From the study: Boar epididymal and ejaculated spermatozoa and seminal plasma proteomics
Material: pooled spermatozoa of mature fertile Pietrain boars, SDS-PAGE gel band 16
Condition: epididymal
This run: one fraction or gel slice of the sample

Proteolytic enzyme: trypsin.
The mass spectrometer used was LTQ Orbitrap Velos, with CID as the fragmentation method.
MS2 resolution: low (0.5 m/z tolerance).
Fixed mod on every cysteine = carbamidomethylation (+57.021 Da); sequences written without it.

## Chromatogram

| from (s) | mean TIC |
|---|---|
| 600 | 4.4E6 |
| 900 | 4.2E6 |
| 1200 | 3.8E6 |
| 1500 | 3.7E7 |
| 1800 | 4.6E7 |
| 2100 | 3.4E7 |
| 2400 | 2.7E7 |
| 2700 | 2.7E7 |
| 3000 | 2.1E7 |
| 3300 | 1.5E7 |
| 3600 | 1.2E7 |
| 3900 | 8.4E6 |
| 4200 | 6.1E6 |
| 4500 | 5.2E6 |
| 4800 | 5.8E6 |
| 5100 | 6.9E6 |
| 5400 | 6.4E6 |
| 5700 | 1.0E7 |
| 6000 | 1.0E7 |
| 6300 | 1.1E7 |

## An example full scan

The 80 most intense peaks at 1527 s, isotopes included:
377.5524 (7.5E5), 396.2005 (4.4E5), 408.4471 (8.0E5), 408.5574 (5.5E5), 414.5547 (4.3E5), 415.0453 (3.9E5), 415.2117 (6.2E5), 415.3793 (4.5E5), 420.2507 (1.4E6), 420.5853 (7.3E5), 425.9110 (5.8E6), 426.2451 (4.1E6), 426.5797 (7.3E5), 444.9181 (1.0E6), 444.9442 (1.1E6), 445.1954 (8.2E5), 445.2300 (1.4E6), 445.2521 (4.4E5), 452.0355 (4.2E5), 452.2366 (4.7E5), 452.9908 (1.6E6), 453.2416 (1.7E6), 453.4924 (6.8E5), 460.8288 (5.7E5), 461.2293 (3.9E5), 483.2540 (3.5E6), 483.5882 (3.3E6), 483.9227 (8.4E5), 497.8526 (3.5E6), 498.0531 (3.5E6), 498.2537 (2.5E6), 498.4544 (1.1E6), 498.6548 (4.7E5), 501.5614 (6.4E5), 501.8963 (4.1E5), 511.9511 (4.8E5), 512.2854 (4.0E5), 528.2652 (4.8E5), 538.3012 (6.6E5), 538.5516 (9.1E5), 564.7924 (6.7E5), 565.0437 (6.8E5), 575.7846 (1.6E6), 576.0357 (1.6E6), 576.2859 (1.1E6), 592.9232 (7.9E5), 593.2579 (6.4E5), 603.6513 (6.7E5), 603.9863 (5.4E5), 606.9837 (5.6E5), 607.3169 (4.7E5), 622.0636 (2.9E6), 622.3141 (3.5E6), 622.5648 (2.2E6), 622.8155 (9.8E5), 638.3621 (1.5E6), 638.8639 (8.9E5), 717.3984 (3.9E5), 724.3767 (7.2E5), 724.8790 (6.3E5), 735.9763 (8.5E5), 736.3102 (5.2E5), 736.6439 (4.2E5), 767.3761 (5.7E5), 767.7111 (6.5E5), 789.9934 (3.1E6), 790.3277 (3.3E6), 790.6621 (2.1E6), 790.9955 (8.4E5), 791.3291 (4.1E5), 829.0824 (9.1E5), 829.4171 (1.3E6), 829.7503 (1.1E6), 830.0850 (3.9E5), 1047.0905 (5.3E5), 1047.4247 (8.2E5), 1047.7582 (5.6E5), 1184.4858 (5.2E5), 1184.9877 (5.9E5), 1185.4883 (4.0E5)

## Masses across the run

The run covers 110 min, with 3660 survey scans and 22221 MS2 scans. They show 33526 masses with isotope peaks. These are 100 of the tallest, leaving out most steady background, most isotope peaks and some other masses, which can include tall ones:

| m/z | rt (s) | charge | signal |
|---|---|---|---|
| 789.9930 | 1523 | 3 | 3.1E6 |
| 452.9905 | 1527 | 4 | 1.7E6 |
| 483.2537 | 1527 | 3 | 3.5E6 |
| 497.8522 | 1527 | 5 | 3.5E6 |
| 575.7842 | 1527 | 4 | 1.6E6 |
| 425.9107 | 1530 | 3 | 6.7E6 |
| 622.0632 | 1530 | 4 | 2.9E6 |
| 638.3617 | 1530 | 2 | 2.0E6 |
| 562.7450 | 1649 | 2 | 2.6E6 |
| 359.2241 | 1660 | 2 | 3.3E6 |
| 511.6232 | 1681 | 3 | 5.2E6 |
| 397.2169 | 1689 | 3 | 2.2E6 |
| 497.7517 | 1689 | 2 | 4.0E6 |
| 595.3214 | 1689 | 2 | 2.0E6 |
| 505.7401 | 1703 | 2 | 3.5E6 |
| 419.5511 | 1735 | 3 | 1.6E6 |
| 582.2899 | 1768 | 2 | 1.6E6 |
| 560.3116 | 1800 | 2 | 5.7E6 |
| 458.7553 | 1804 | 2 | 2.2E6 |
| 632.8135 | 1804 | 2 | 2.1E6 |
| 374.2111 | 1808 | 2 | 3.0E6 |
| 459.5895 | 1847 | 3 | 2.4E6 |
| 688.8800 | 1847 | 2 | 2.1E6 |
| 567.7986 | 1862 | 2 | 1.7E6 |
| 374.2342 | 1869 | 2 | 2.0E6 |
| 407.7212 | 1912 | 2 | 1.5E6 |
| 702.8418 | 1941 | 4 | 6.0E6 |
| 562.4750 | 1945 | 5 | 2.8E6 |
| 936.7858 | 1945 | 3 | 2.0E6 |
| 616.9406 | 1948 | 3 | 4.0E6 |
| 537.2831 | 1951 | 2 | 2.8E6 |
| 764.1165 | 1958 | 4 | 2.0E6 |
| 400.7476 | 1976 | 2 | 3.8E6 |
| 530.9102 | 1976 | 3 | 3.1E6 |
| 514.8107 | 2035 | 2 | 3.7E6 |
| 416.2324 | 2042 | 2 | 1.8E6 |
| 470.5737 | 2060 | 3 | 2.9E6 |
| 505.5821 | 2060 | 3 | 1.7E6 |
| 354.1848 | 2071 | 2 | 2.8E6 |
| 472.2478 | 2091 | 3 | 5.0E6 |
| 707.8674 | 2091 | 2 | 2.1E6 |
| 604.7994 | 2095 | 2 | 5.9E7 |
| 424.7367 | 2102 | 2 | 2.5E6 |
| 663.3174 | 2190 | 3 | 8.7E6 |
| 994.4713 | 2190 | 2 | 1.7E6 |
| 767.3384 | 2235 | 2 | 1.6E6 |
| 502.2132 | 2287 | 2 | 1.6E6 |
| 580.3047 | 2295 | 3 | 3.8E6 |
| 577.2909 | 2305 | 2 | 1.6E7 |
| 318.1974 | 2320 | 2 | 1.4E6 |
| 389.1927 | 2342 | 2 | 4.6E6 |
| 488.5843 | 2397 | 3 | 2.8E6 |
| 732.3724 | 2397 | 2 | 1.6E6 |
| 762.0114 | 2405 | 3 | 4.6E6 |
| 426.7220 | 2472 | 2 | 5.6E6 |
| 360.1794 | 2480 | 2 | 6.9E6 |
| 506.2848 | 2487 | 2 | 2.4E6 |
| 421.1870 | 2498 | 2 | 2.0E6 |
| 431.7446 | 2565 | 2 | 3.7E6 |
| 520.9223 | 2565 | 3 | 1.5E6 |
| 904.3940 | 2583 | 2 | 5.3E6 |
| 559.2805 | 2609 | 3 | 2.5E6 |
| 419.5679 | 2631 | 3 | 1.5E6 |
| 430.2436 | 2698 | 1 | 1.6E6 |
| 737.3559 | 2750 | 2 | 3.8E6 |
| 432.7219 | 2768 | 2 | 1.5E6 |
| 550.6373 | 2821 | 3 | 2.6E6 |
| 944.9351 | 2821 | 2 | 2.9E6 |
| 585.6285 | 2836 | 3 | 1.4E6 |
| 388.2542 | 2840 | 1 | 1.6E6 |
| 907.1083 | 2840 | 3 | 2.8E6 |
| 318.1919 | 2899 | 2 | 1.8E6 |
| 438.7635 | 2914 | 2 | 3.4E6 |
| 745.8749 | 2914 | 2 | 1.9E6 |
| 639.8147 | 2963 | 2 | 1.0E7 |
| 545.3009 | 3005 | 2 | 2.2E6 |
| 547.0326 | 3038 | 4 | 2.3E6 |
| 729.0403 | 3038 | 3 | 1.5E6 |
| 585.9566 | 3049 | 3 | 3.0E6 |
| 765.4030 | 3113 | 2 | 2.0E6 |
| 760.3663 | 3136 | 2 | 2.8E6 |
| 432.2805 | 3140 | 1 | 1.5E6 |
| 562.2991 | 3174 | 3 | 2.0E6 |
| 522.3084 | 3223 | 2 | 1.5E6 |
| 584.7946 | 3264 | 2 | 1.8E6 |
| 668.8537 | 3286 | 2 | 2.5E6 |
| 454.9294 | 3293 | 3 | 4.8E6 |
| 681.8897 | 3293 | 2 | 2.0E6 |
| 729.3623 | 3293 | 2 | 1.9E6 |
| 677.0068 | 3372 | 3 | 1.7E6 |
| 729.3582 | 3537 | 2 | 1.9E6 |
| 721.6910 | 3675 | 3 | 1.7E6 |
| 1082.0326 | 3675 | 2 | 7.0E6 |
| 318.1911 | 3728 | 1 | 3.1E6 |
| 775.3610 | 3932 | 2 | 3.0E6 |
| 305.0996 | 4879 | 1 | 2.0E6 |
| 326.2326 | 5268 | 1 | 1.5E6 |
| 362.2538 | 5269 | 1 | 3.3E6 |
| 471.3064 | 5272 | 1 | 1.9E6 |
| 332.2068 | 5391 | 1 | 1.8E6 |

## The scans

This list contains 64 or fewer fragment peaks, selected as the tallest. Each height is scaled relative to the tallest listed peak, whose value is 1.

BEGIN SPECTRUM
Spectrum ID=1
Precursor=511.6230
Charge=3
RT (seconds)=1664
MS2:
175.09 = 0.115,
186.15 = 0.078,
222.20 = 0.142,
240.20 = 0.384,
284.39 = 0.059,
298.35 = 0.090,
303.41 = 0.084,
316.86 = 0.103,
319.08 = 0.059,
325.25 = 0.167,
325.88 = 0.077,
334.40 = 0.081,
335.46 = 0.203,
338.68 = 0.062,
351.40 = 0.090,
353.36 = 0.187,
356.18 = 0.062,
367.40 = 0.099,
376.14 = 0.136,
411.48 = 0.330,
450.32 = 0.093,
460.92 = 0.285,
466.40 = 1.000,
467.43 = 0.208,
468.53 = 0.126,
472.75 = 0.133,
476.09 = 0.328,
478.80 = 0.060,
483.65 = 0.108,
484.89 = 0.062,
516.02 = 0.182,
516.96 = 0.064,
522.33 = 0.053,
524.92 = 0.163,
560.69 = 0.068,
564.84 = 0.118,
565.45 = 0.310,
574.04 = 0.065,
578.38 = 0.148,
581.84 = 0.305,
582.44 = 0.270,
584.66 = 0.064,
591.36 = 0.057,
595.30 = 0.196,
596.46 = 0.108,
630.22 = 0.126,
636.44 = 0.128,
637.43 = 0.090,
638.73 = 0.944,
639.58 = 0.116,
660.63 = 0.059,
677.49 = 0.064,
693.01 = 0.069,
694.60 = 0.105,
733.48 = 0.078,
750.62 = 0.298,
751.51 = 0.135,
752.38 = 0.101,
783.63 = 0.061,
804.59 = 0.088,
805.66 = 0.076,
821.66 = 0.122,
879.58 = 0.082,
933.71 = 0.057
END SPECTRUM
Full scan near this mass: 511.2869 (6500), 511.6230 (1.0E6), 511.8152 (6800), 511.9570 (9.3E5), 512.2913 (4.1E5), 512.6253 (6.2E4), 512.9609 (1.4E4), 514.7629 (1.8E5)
Fragment matches:
| m/z | ion |
|---|---|
| 175.09 | y1 +R |
| 303.41 | y2 +K |
| 466.40 | y3 +Y |
| 565.45 | y4 +V |
| 636.44 | y5 +A |
| 319.08 | y5(2+) |
| 750.62 | y6 +N |
| 376.14 | y6(2+) |
| 821.66 | y7 +A |
| 411.48 | y7(2+) |
| 460.92 | y8(2+) +V |
| 524.92 | y9(2+) +Q |
| 581.84 | y10(2+) +N |
| 638.73 | y11(2+) +L |
| 186.15 | b3(2+) +EKL |
| 783.63 | b7 |
| 733.48 | y6-17 |
| 240.20 | b2-18 |
| 353.36 | b3-18 |
| 879.58 | b8-18 |
| 476.09 | b9-18(2+) |
| 467.43 | y3 M+1 |
| 751.51 | y6 M+1 |
Match: EKLNQVANAVYKR
How sure: 0.99

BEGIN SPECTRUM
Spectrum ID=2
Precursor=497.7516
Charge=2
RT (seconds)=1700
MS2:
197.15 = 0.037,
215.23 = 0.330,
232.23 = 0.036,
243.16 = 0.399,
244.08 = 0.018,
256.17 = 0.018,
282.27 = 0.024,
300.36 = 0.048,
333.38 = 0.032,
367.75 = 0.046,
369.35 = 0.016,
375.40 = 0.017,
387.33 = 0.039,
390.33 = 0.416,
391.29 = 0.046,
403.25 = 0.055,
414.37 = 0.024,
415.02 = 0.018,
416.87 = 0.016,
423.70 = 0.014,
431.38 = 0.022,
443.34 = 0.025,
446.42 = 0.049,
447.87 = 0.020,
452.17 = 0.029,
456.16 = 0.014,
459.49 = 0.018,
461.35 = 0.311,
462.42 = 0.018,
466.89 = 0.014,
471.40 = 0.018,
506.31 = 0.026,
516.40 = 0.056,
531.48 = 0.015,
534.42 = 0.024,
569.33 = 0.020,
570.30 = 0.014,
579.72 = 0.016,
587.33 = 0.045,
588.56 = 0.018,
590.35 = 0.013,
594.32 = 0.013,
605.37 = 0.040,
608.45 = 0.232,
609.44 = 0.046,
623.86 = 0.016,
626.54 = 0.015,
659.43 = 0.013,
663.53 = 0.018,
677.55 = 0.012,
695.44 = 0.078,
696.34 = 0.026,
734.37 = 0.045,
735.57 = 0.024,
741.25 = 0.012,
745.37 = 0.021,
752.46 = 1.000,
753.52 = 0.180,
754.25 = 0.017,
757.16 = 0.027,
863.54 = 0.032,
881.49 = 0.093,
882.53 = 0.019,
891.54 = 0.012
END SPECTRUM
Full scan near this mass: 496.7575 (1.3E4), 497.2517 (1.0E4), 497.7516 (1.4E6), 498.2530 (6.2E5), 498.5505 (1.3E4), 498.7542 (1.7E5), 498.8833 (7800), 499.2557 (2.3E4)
Fragment matches:
| m/z | ion |
|---|---|
| 232.23 | y2 +GR |
| 333.38 | y3 +T |
| 390.33 | y4 +G |
| 461.35 | y5 +A |
| 608.45 | y6 +F |
| 695.44 | y7 +S |
| 752.46 | y8 +G |
| 881.49 | y9 +E |
| 243.16 | b2 +LE |
| 300.36 | b3 +G |
| 387.33 | b4 +S |
| 534.42 | b5 +F |
| 605.37 | b6 +A |
| 443.34 | y5-18 |
| 734.37 | y8-18 |
| 863.54 | y9-18 |
| 282.27 | b3-18 |
| 516.40 | b5-18 |
| 587.33 | b6-18 |
| 745.37 | b8-18 |
| 215.23 | a2 |
| 506.31 | a5 |
| 391.29 | y4 M+1 |
| 462.42 | y5 M+1 |
| 609.44 | y6 M+1 |
| 696.34 | y7 M+1 |
| 753.52 | y8 M+1 |
| 882.53 | y9 M+1 |
Match: LEGSFAGTGR
How sure: 0.99

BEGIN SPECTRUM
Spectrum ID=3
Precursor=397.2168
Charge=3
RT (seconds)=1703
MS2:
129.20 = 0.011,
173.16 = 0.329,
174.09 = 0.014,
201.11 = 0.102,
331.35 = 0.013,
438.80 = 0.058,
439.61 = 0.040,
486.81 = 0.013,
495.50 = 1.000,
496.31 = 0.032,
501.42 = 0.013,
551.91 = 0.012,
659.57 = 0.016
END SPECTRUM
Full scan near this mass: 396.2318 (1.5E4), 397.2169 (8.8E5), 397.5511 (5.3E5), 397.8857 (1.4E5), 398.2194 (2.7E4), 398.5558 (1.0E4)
Fragment matches:
| m/z | ion |
|---|---|
| 438.80 | y7(2+) |
| 495.50 | y8(2+) +I |
| 201.11 | b2 +SL |
| 173.16 | a2 |
Match: SLINRCDLAK
How sure: 0.99

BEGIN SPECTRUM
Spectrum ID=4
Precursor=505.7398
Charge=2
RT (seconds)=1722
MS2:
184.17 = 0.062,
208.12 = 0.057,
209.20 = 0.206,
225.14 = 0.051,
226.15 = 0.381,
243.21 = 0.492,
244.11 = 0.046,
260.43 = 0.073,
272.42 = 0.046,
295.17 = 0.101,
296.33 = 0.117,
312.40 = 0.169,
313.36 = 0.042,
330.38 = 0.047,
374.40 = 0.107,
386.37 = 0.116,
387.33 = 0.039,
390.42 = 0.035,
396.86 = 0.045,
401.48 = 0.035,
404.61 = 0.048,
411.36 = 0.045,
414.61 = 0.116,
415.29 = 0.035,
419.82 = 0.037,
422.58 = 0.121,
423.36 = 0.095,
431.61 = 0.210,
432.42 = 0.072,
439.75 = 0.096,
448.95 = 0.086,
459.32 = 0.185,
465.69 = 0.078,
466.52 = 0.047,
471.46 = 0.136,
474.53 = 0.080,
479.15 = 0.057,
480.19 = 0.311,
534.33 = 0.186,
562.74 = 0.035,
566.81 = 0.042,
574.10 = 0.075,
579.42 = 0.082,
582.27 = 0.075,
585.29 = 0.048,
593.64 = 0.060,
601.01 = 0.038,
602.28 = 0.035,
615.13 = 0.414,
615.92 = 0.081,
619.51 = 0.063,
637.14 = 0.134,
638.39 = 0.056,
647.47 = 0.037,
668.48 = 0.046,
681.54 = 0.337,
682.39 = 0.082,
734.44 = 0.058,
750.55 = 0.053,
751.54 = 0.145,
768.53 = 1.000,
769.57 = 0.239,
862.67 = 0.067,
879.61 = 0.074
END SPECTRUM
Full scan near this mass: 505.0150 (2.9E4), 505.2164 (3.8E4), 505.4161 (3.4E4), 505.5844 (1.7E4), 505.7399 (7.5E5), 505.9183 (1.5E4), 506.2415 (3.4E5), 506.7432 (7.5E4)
Fragment matches:
| m/z | ion |
|---|---|
| 260.43 | y2 +KI |
| 374.40 | y3 +N |
| 534.33 | y4 +C |
| 681.54 | y5 +F |
| 768.53 | y6 +S |
| 448.95 | y7(2+) +Q |
| 243.21 | b2 +NQ |
| 330.38 | b3 +S |
| 637.14 | b5 +FC |
| 750.55 | y6-18 |
| 225.14 | b2-18 |
| 226.15 | b2-17 |
| 312.40 | b3-18 |
| 459.32 | b4-18 |
| 619.51 | b5-18 |
| 734.44 | b6-17 |
| 751.54 | b6 or y6-17 |
| 682.39 | y5 M+1 |
| 769.57 | y6 M+1 |
Match: NQSFCNKI
How sure: 0.99

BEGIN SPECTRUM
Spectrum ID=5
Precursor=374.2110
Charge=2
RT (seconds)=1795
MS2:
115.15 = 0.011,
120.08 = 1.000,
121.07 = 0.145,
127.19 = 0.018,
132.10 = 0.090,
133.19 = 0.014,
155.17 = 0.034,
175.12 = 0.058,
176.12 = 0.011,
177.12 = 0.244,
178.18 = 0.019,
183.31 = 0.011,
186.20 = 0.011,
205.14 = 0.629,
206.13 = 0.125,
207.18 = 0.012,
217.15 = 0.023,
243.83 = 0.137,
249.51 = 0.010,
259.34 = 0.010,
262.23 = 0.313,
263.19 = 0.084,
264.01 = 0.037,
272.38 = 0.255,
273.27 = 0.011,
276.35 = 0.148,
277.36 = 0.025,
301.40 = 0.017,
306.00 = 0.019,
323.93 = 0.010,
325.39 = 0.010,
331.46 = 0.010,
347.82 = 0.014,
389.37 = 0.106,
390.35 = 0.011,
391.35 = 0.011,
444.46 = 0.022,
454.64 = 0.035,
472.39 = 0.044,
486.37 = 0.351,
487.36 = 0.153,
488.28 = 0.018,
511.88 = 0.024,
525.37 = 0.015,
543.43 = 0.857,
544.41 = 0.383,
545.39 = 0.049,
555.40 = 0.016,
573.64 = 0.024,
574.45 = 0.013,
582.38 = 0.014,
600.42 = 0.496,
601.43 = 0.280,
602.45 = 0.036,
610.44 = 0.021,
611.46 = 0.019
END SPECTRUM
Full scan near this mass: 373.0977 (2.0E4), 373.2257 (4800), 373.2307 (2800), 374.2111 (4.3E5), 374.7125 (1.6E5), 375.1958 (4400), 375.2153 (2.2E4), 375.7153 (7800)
Fragment matches:
| m/z | ion |
|---|---|
| 175.12 | y1 +R |
| 276.35 | y2 +T |
| 389.37 | y3 +L |
| 486.37 | y4 +P |
| 243.83 | y4(2+) |
| 543.43 | y5 +G |
| 272.38 | y5(2+) |
| 600.42 | y6 +G |
| 205.14 | b2 +FG |
| 262.23 | b3 +G |
| 472.39 | b5 +PL |
| 177.12 | a2 |
| 390.35 | y3 M+1 |
| 487.36 | y4 M+1 |
| 544.41 | y5 M+1 |
Match: FGGPLTR
How sure: 0.99

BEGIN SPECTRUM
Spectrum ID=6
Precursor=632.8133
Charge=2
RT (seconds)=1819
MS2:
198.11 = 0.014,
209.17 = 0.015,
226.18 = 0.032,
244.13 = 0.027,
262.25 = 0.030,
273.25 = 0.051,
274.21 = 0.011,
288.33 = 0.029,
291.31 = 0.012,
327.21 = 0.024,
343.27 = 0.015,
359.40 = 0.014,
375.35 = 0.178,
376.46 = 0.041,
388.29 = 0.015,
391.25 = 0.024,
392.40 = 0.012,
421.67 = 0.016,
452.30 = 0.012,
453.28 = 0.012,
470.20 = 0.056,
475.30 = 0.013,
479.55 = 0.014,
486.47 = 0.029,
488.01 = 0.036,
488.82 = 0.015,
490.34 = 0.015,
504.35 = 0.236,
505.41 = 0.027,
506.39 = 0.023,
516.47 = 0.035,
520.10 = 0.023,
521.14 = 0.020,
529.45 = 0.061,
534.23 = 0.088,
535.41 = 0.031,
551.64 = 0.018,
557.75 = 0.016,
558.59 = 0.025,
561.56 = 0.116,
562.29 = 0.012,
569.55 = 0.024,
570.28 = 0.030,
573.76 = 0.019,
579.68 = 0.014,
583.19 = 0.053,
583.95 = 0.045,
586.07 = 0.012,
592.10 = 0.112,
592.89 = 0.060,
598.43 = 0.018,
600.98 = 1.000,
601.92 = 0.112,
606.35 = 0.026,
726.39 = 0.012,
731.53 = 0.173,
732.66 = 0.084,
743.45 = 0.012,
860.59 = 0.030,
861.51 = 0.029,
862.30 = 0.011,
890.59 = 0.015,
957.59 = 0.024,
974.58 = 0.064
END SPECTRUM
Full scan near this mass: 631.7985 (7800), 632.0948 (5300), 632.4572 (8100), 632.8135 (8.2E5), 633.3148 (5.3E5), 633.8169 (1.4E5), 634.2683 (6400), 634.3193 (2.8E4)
Fragment matches:
| m/z | ion |
|---|---|
| 288.33 | y2 +LR |
| 375.35 | y3 +S |
| 504.35 | y4 +E |
| 731.53 | y6 +VK |
| 860.59 | y7 +E |
| 974.58 | y8 +N |
| 488.01 | y8(2+) |
| 561.56 | y9(2+) +M[Oxidation] |
| 534.23 | b4 |
| 957.59 | y8-17 |
| 273.25 | b2-18 |
| 376.46 | y3 M+1 |
| 505.41 | y4 M+1 |
| 535.41 | b4 M+1 |
| 732.66 | y6 M+1 |
Match: [Acetyl]-TM[Oxidation]NEVKESLR
How sure: 0.99

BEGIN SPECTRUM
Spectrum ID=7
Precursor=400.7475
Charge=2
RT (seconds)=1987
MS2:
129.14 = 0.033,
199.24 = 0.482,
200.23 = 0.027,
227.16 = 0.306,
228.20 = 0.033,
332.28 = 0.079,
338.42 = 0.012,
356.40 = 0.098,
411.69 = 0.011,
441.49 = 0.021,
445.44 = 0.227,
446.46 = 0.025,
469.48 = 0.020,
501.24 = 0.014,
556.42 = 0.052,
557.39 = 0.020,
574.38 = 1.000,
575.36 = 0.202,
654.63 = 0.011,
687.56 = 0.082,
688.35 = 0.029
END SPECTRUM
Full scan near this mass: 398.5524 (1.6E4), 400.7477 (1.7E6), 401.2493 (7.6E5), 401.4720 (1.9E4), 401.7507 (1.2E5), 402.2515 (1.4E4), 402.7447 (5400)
Fragment matches:
| m/z | ion |
|---|---|
| 332.28 | y3 +GQK |
| 445.44 | y4 +I |
| 574.38 | y5 +E |
| 687.56 | y6 +L |
| 227.16 | b2 +LL |
| 356.40 | b3 +E |
| 469.48 | b4 +I |
| 129.14 | y1-18 |
| 556.42 | y5-18 |
| 338.42 | b3-18 |
| 199.24 | a2 |
| 441.49 | a4 |
| 446.46 | y4 M+1 |
| 575.36 | y5 M+1 |
Match: LLEIGQK
How sure: 0.99

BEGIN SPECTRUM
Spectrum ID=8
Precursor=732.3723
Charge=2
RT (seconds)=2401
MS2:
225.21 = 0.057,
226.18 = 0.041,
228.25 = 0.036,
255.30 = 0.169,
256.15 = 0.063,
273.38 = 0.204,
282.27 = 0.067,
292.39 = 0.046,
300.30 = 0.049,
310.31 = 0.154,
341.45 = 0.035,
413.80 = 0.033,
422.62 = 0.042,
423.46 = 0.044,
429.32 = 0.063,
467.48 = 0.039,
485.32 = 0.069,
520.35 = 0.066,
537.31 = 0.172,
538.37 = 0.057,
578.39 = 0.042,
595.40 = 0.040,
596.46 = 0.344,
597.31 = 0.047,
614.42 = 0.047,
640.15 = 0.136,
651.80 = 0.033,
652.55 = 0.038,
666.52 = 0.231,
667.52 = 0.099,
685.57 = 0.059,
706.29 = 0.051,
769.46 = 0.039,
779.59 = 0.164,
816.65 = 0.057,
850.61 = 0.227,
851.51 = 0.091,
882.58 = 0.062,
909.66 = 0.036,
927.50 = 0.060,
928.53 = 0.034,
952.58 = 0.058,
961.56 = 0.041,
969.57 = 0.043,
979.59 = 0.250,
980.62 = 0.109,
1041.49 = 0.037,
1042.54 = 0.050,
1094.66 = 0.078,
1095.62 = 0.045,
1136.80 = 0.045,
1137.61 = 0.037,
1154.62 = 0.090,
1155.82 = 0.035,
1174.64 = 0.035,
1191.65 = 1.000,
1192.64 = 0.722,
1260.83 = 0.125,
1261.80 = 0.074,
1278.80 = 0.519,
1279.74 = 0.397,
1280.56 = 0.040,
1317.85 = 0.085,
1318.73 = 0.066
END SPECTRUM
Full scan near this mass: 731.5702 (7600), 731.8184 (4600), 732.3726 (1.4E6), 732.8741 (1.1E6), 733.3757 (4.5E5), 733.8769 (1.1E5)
Fragment matches:
| m/z | ion |
|---|---|
| 310.31 | y2 +YK |
| 423.46 | y3 +I |
| 537.31 | y4 +N |
| 666.52 | y5 +E |
| 779.59 | y6 +L |
| 850.61 | y7 +A |
| 979.59 | y8 +E |
| 1094.66 | y9 +D |
| 1191.65 | y10 +P |
| 596.46 | y10(2+) |
| 1278.80 | y11 +S |
| 640.15 | y11(2+) |
| 273.38 | b3 +GKS |
| 485.32 | b5 +PD |
| 614.42 | b6 +E |
| 685.57 | b7 +A |
| 927.50 | b9 +LE |
| 1041.49 | b10 +N |
| 1154.62 | b11 +I |
| 1317.85 | b12 +Y |
| 520.35 | y4-17 |
| 961.56 | y8-18 |
| 1174.64 | y10-17 |
| 1260.83 | y11-18 |
| 255.30 | b3-18 |
| 467.48 | b5-18 |
| 909.66 | b9-18 |
| 1136.80 | b11-18 |
| 538.37 | y4 M+1 |
| 667.52 | y5 M+1 |
| 851.51 | y7 M+1 |
| 928.53 | b9 M+1 |
| 980.62 | y8 M+1 |
| 1095.62 | y9 M+1 |
| 1155.82 | b11 M+1 |
| 1192.64 | y10 M+1 |
| 1279.74 | y11 M+1 |
| 1318.73 | b12 M+1 |
Match: GKSPDEALENIYK
How sure: 0.99

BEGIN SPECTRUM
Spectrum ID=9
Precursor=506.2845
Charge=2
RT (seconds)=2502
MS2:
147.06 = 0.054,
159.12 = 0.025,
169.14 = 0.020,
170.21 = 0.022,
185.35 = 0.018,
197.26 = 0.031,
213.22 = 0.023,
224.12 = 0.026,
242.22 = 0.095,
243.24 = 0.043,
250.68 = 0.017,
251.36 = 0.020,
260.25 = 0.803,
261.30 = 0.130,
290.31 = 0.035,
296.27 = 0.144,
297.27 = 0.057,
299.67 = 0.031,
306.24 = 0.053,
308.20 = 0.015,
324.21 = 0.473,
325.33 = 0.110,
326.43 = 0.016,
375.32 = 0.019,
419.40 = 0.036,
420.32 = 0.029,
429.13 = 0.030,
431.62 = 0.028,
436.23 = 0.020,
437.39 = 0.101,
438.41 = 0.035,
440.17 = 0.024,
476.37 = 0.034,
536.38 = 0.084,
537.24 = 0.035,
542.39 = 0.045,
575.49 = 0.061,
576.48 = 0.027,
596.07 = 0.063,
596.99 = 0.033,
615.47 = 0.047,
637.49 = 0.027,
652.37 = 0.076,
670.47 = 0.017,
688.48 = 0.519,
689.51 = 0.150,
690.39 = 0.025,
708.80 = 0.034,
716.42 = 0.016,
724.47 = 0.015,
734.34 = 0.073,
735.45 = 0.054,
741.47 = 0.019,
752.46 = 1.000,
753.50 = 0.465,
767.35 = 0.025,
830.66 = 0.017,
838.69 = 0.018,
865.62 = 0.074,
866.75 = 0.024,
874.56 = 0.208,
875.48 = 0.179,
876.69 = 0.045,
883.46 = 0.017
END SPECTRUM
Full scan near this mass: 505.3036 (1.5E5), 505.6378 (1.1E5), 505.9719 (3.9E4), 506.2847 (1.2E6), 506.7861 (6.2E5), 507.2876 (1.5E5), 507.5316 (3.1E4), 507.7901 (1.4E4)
Fragment matches:
| m/z | ion |
|---|---|
| 147.06 | y1 +K |
| 260.25 | y2 +I |
| 375.32 | y3 +D |
| 476.37 | y4 +T |
| 575.49 | y5 +V |
| 688.48 | y6 +L |
| 874.56 | y7 +W |
| 324.21 | b2 +HW |
| 437.39 | b3 +L |
| 536.38 | b4 +V |
| 637.49 | b5 +T |
| 752.46 | b6 +D |
| 865.62 | b7 +I |
| 242.22 | y2-18 |
| 306.24 | b2-18 |
| 419.40 | b3-18 |
| 734.34 | b6-18 |
| 296.27 | a2 |
| 159.12 | immonium W |
| 438.41 | b3 M+1 |
| 537.24 | b4 M+1 |
| 576.48 | y5 M+1 |
| 689.51 | y6 M+1 |
| 753.50 | b6 M+1 |
| 866.75 | b7 M+1 |
Match: HWLVTDIK
How sure: 0.99

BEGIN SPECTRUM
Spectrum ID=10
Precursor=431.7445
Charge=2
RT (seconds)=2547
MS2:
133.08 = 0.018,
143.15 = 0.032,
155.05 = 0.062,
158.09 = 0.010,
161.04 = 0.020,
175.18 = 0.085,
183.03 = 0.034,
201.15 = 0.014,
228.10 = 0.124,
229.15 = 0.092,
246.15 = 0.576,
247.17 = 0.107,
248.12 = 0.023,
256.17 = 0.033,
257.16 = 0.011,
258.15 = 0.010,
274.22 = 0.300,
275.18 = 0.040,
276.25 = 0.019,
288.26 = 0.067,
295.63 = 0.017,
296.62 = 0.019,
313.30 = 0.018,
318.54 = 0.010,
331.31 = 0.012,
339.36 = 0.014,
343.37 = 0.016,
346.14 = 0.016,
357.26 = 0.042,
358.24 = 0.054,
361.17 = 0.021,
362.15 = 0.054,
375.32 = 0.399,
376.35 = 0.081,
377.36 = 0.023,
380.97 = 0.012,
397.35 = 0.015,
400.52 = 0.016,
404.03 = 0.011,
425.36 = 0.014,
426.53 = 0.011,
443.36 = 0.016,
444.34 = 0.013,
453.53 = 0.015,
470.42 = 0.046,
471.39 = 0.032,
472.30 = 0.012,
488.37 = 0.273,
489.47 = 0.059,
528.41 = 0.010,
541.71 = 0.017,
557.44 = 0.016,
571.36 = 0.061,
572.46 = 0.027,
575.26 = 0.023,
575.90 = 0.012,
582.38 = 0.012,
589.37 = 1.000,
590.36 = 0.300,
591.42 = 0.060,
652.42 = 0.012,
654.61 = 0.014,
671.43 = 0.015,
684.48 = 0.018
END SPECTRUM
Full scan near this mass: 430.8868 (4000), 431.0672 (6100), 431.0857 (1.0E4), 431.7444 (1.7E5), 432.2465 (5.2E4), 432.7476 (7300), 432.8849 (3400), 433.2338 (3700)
Fragment matches:
| m/z | ion |
|---|---|
| 175.18 | y1 +R |
| 288.26 | y2 +I |
| 375.32 | y3 +S |
| 488.37 | y4 +L |
| 589.37 | y5 +T |
| 274.22 | b2 +CL |
| 575.26 | b5 +TLS |
| 571.36 | y5-18 |
| 256.17 | b2-18 |
| 246.15 | a2 |
| 376.35 | y3 M+1 |
| 489.47 | y4 M+1 |
| 590.36 | y5 M+1 |
Match: CLTLSIR
How sure: 0.99

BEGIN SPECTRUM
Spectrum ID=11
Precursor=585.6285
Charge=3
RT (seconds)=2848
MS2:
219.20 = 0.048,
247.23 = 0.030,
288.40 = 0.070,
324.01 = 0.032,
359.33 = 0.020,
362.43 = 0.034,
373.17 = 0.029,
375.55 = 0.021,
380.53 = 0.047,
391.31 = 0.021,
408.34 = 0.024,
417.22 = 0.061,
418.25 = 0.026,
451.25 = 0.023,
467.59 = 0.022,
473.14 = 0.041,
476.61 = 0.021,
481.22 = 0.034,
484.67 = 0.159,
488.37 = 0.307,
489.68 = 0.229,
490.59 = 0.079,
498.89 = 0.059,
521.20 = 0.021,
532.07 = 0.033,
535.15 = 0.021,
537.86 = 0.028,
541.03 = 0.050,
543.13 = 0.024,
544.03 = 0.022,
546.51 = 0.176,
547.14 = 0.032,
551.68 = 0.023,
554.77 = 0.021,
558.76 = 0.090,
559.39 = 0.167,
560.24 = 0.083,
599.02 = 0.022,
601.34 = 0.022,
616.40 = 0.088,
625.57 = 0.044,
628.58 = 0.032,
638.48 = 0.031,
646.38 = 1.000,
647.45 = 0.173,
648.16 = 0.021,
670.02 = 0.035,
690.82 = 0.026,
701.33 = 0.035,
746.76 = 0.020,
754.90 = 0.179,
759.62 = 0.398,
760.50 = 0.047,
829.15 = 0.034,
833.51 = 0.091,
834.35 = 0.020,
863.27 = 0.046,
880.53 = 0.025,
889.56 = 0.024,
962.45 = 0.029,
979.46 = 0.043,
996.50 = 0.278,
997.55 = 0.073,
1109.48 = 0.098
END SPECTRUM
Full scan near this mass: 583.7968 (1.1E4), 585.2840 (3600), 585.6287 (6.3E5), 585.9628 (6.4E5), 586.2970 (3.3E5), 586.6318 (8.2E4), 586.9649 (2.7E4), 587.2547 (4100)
Fragment matches:
| m/z | ion |
|---|---|
| 288.40 | y2 +LR |
| 488.37 | y4 +AE |
| 559.39 | y5 +A |
| 646.38 | y6 +S |
| 759.62 | y7 +I |
| 754.90 | y14(2+) |
| 247.23 | b2 +VF |
| 362.43 | b3 +D |
| 833.51 | b8 |
| 996.50 | b9 +Y |
| 498.89 | b9(2+) |
| 1109.48 | b10 +I |
| 599.02 | b11(2+) +S |
| 670.02 | b13(2+) +AA |
| 546.51 | b10-18(2+) |
| 219.20 | a2 |
| 560.24 | y5 M+1 |
| 647.45 | y6 M+1 |
| 760.50 | y7 M+1 |
| 834.35 | b8 M+1 |
| 997.55 | b9 M+1 |
Match: VFDKDGNGYISAAELR
How sure: 0.99

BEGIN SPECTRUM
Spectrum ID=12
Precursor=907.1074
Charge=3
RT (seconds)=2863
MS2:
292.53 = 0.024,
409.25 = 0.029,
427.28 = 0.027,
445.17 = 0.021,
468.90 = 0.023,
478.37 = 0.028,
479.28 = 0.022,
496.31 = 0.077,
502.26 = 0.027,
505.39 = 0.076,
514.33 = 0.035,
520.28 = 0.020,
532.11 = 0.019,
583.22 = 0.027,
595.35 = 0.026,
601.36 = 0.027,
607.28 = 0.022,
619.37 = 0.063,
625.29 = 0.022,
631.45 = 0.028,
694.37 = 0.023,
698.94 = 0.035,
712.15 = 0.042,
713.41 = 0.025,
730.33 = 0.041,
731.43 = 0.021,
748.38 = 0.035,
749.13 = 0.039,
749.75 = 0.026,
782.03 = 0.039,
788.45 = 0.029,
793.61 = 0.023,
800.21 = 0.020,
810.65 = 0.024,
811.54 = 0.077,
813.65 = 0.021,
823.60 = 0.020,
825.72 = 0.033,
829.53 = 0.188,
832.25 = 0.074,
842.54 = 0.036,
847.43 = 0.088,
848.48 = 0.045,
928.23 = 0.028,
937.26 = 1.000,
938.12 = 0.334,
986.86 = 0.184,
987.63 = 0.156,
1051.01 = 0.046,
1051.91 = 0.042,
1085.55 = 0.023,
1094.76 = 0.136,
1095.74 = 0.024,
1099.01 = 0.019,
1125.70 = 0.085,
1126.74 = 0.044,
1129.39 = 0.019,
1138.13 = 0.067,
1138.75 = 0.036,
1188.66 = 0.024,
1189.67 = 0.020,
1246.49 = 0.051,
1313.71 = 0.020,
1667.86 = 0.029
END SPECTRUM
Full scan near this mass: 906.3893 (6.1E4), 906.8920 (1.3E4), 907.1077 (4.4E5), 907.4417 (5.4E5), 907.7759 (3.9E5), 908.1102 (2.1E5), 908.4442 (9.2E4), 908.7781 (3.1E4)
Fragment matches:
| m/z | ion |
|---|---|
| 505.39 | y5 |
| 842.54 | y8 +SHI |
| 1125.70 | y11 +PVS |
| 1313.71 | y13 +TS |
| 937.26 | y18(2+) |
| 986.86 | y19(2+) +V |
| 1094.76 | y21(2+) +SE |
| 1138.13 | y22(2+) +S |
| 1188.66 | y23(2+) +T |
| 445.17 | b4 |
| 619.37 | b6 +SS |
| 748.38 | b7 +E |
| 847.43 | b8 +V |
| 427.28 | b4-18 |
| 514.33 | b5-18 |
| 829.53 | b8-18 |
| 848.48 | b8 M+1 |
| 1126.74 | y11 M+1 |
Match: EVDTSSEVPITTM[Oxidation]TSPVSSHITATGR
How sure: 0.99

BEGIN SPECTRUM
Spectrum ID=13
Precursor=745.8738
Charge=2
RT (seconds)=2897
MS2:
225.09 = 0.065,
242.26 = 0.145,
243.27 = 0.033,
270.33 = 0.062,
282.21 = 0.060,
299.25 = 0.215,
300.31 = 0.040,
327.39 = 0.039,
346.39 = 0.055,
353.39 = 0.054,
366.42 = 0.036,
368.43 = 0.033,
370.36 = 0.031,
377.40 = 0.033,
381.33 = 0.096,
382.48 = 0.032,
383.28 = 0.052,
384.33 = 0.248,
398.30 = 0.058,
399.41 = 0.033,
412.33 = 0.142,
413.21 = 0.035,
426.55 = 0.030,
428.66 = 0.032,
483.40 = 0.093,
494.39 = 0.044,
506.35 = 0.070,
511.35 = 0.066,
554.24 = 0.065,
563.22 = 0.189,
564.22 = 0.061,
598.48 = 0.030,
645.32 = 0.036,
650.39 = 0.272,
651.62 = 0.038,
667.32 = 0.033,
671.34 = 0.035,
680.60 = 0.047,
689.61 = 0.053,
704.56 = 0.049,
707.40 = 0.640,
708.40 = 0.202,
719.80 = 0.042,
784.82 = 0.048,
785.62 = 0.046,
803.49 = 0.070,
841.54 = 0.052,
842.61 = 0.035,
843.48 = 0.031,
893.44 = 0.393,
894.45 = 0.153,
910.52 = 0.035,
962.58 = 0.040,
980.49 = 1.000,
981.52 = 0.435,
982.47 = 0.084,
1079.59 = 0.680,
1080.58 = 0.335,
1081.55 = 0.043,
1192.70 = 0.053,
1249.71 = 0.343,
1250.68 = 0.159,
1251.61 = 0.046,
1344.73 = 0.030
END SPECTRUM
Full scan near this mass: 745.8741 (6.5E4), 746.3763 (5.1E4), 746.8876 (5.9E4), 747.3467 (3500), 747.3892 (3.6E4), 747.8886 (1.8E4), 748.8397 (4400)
Fragment matches:
| m/z | ion |
|---|---|
| 346.39 | y3 +AQK |
| 506.35 | y4 +C |
| 563.22 | y5 +G |
| 650.39 | y6 +S |
| 707.40 | y7 +G |
| 893.44 | y8 +W |
| 980.49 | y9 +S |
| 1079.59 | y10 +V |
| 1192.70 | y11 +I |
| 1249.71 | y12 +G |
| 242.26 | b2 +LQ |
| 299.25 | b3 +G |
| 412.33 | b4 +I |
| 511.35 | b5 +V |
| 598.48 | b6 +S |
| 841.54 | b8 +WG |
| 1344.73 | b13 |
| 962.58 | y9-18 |
| 282.21 | b3-17 |
| 494.39 | b5-17 |
| 910.52 | b9-18 |
| 384.33 | a4 |
| 483.40 | a5 |
| 413.21 | b4 M+1 |
| 564.22 | y5 M+1 |
| 708.40 | y7 M+1 |
| 842.61 | b8 M+1 |
| 894.45 | y8 M+1 |
| 981.52 | y9 M+1 |
| 1080.58 | y10 M+1 |
| 1250.68 | y12 M+1 |
Match: LQGIVSWGSGCAQK
How sure: 0.99

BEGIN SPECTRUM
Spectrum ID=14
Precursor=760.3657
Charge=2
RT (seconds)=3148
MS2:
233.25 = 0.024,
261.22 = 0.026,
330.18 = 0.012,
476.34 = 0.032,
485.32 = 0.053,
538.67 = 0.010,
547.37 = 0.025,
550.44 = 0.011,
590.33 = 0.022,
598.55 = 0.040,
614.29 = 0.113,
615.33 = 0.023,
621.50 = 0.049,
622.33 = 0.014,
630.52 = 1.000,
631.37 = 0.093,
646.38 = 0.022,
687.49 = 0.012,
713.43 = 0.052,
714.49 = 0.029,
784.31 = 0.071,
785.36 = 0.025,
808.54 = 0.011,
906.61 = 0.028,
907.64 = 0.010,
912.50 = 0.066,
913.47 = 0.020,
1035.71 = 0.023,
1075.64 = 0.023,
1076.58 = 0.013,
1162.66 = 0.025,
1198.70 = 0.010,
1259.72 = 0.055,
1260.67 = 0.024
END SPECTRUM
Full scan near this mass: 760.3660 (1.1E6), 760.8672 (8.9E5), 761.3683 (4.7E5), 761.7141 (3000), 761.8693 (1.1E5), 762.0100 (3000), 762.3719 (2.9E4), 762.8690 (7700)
Fragment matches:
| m/z | ion |
|---|---|
| 485.32 | y3 +YM[Oxidation]R |
| 614.29 | y4 +E |
| 713.43 | y5 +V |
| 912.50 | y7 +QA |
| 1075.64 | y8 +Y |
| 1162.66 | y9 +S |
| 1259.72 | y10 +P |
| 630.52 | y10(2+) |
| 261.22 | b2 +FL |
| 906.61 | b8 |
| 1035.71 | b9 +E |
| 1198.70 | b10 +Y |
| 621.50 | y10-18(2+) |
| 590.33 | b5-18 |
| 233.25 | a2 |
| 615.33 | y4 M+1 |
| 714.49 | y5 M+1 |
| 907.64 | b8 M+1 |
| 913.47 | y7 M+1 |
| 1076.58 | y8 M+1 |
| 1260.67 | y10 M+1 |
Match: FLPSYQAVEYM[Oxidation]R
How sure: 0.99

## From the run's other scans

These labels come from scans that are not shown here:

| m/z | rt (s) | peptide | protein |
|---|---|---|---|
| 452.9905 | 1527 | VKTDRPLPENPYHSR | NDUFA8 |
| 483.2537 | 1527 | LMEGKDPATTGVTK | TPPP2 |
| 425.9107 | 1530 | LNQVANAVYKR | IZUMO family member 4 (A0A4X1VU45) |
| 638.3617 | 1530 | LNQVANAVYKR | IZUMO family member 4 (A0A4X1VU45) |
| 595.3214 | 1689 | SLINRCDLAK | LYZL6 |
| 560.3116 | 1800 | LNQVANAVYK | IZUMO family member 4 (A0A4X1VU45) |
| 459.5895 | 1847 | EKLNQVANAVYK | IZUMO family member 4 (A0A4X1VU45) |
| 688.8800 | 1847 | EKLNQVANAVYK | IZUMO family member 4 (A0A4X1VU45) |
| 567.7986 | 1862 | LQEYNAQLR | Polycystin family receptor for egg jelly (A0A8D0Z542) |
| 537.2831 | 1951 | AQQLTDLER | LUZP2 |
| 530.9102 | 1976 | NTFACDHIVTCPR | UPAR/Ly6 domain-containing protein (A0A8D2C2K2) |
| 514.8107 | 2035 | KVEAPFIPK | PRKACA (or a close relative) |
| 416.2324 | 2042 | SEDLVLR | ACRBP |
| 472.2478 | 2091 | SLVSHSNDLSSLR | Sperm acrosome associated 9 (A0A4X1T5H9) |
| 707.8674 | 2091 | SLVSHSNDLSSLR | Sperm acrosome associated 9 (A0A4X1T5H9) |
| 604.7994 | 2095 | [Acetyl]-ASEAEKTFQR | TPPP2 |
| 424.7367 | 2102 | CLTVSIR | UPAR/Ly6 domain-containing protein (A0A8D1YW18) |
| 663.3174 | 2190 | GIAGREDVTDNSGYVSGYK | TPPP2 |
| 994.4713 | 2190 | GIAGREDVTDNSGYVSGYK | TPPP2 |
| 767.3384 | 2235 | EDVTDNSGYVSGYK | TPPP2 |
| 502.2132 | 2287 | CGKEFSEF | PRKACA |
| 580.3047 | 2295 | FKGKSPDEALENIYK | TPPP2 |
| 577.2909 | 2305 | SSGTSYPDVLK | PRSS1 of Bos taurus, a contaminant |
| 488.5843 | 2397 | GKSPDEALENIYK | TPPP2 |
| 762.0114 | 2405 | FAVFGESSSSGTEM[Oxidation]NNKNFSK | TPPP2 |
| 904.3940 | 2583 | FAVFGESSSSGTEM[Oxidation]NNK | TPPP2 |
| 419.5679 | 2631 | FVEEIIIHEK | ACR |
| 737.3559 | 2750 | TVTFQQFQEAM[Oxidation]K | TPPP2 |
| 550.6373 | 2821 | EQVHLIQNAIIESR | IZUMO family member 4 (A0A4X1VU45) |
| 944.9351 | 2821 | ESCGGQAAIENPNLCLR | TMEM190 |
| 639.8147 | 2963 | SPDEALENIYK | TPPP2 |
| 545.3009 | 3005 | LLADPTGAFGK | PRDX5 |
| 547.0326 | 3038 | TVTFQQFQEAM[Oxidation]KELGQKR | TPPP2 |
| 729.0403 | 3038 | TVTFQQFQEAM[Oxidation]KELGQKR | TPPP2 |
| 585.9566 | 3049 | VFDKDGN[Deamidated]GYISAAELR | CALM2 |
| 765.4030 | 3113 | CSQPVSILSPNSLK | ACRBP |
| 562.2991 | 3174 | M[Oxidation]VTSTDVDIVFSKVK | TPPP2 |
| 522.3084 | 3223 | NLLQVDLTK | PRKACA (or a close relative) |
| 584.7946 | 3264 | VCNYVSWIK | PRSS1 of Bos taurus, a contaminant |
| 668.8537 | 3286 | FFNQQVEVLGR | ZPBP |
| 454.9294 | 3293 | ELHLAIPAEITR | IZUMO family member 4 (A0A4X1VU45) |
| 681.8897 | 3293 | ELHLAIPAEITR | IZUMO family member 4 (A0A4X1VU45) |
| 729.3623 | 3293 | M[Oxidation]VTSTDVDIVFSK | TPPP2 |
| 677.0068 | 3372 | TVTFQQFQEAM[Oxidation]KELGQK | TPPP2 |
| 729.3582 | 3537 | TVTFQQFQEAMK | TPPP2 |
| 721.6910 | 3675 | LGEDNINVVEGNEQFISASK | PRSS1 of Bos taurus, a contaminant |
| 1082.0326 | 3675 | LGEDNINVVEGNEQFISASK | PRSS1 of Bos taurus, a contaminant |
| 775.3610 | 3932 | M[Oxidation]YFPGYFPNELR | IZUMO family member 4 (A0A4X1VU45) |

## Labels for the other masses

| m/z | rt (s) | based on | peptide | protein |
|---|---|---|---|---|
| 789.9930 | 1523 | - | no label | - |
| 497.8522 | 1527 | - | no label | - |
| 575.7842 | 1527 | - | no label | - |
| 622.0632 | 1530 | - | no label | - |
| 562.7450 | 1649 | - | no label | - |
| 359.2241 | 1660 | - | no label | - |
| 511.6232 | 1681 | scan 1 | EKLNQVANAVYKR | IZUMO family member 4 (A0A4X1VU45) |
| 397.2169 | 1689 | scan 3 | SLINRCDLAK | LYZL6 |
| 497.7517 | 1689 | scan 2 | LEGSFAGTGR | ACE |
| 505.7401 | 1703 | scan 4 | NQSFCNKI | ACRV1 |
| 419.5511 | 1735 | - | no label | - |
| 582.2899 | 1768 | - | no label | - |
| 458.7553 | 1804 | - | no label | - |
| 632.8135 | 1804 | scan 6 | [Acetyl]-TM[Oxidation]NEVKESLR | Sperm acrosome associated 9 (A0A4X1T5H9) |
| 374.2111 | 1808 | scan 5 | FGGPLTR | C4H1orf56 |
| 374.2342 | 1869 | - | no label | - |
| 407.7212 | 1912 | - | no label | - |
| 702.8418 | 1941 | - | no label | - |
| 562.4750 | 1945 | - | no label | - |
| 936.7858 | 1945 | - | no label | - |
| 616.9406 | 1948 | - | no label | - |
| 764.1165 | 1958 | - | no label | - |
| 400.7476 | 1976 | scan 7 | LLEIGQK | LUZP2 |
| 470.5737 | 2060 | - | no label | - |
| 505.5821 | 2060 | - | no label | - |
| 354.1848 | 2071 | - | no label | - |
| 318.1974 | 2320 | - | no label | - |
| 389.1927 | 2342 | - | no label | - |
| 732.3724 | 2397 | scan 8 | GKSPDEALENIYK | TPPP2 |
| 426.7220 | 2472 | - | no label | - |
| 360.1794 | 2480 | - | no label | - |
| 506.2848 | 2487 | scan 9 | HWLVTDIK | PEBP4 |
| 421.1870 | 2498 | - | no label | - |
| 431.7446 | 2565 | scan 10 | CLTLSIR | UPAR/Ly6 domain-containing protein (A0A8D2C2K2) |
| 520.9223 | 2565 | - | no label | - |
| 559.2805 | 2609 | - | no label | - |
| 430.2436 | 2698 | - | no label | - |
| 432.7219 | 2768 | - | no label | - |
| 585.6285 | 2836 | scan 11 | VFDKDGNGYISAAELR | CALM2 |
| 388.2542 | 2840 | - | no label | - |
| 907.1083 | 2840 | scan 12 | EVDTSSEVPITTM[Oxidation]TSPVSSHITATGR | ACRBP |
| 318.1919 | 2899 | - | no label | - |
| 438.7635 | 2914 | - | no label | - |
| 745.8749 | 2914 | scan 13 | LQGIVSWGSGCAQK | PRSS1 of Bos taurus, a contaminant |
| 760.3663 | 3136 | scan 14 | FLPSYQAVEYM[Oxidation]R | N(4)-(Beta-N-acetylglucosaminyl)-L-asparaginase (A0A8D0JBE0) |
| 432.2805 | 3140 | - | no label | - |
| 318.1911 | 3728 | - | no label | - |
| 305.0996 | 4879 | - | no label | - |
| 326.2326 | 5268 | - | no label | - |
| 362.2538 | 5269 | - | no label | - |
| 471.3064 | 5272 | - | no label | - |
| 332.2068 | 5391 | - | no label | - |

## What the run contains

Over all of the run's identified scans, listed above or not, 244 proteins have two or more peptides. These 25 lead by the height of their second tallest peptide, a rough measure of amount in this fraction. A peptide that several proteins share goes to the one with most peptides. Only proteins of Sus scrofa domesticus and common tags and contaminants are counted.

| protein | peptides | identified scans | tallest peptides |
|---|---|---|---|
| Tubulin polymerization promoting protein family member 2 (TPPP2, A0A8D0QLY7) | 31 | 641 | 5.9E7 1.0E7 8.7E6 |
| Serine protease 1 (PRSS1, P00760, Bos taurus), a common contaminant | 12 | 132 | 1.6E7 7.0E6 1.9E6 |
| IZUMO family member 4 (A0A4X1VU45) | 15 | 229 | 6.7E6 5.7E6 5.2E6 |
| UPAR/Ly6 domain-containing protein (A0A8D2C2K2) | 7 | 65 | 3.7E6 3.1E6 1.1E6 |
| Leucine zipper protein 2 (LUZP2, A0A8D0WZU1) | 20 | 81 | 3.8E6 2.8E6 1.4E6 |
| Sperm acrosome associated 9 (A0A4X1T5H9) | 10 | 101 | 5.0E6 2.1E6 1.3E6 |
| Acrosin-binding protein (ACRBP, Q29016) | 25 | 153 | 2.8E6 2.0E6 1.8E6 |
| cAMP-dependent protein kinase catalytic subunit alpha (PRKACA, P36887) | 12 | 60 | 3.7E6 1.6E6 1.5E6 |
| N(4)-(Beta-N-acetylglucosaminyl)-L-asparaginase (A0A8D0JBE0) | 13 | 117 | 2.8E6 1.3E6 9.8E5 |
| Angiotensin-converting enzyme (ACE, F1RRW5) | 15 | 67 | 4.0E6 1.3E6 1.0E6 |
| Acrosomal vesicle protein 1 (ACRV1, D3K5J6) | 4 | 17 | 3.5E6 1.3E6 6.6E4 |
| Zona pellucida-binding protein 1 (ZPBP, Q29108) | 16 | 63 | 2.5E6 1.1E6 8.1E5 |
| Transmembrane protein 190 (TMEM190, A0A8D1UJD2) | 10 | 46 | 2.9E6 1.1E6 7.9E5 |
| Tubulin alpha chain (LOC100155138, A0A5G2R278) | 18 | 95 | 2.3E6 1.0E6 9.1E5 |
| Calcium-binding tyrosine phosphorylation-regulated protein (CABYR, A0A8D1GE00) | 6 | 22 | 1.0E6 1.0E6 2.8E5 |
| Parkinson disease protein 7 homolog (PARK7, Q0R678) | 11 | 49 | 1.5E6 9.6E5 8.9E5 |
| Phosphatidylethanolamine binding protein 4 (PEBP4, A0A4X1VEI0) | 13 | 83 | 2.4E6 9.3E5 6.1E5 |
| Peroxiredoxin-5 (PRDX5, A0A8D1M4N8) | 16 | 109 | 2.2E6 8.6E5 6.0E5 |
| ATP synthase F(1) complex subunit alpha, mitochondrial (ATP5F1A, P80021) | 15 | 52 | 1.1E6 7.7E5 5.6E5 |
| Hyaluronidase (SPAM1, A0A8D0XRK2) | 9 | 34 | 8.8E5 7.1E5 5.7E5 |
| Ferritin (FTH1, A0A8D1KMQ5) | 8 | 38 | 7.8E5 7.0E5 5.1E5 |
| ADP-ribosylation factor 6 (ARF6, Q007T5) | 4 | 34 | 1.0E6 6.8E5 1.6E5 |
| NADH dehydrogenase [ubiquinone] 1 alpha subcomplex subunit 8 (NDUFA8, F1SLR1) | 10 | 66 | 1.7E6 6.7E5 6.2E5 |
| UPAR/Ly6 domain-containing protein (A0A8D1YW18) | 2 | 6 | 2.5E6 6.6E5 |
| Lysozyme-like protein 1 (LOC100517051, A0A8D0UA14) | 12 | 59 | 8.7E5 6.4E5 4.4E5 |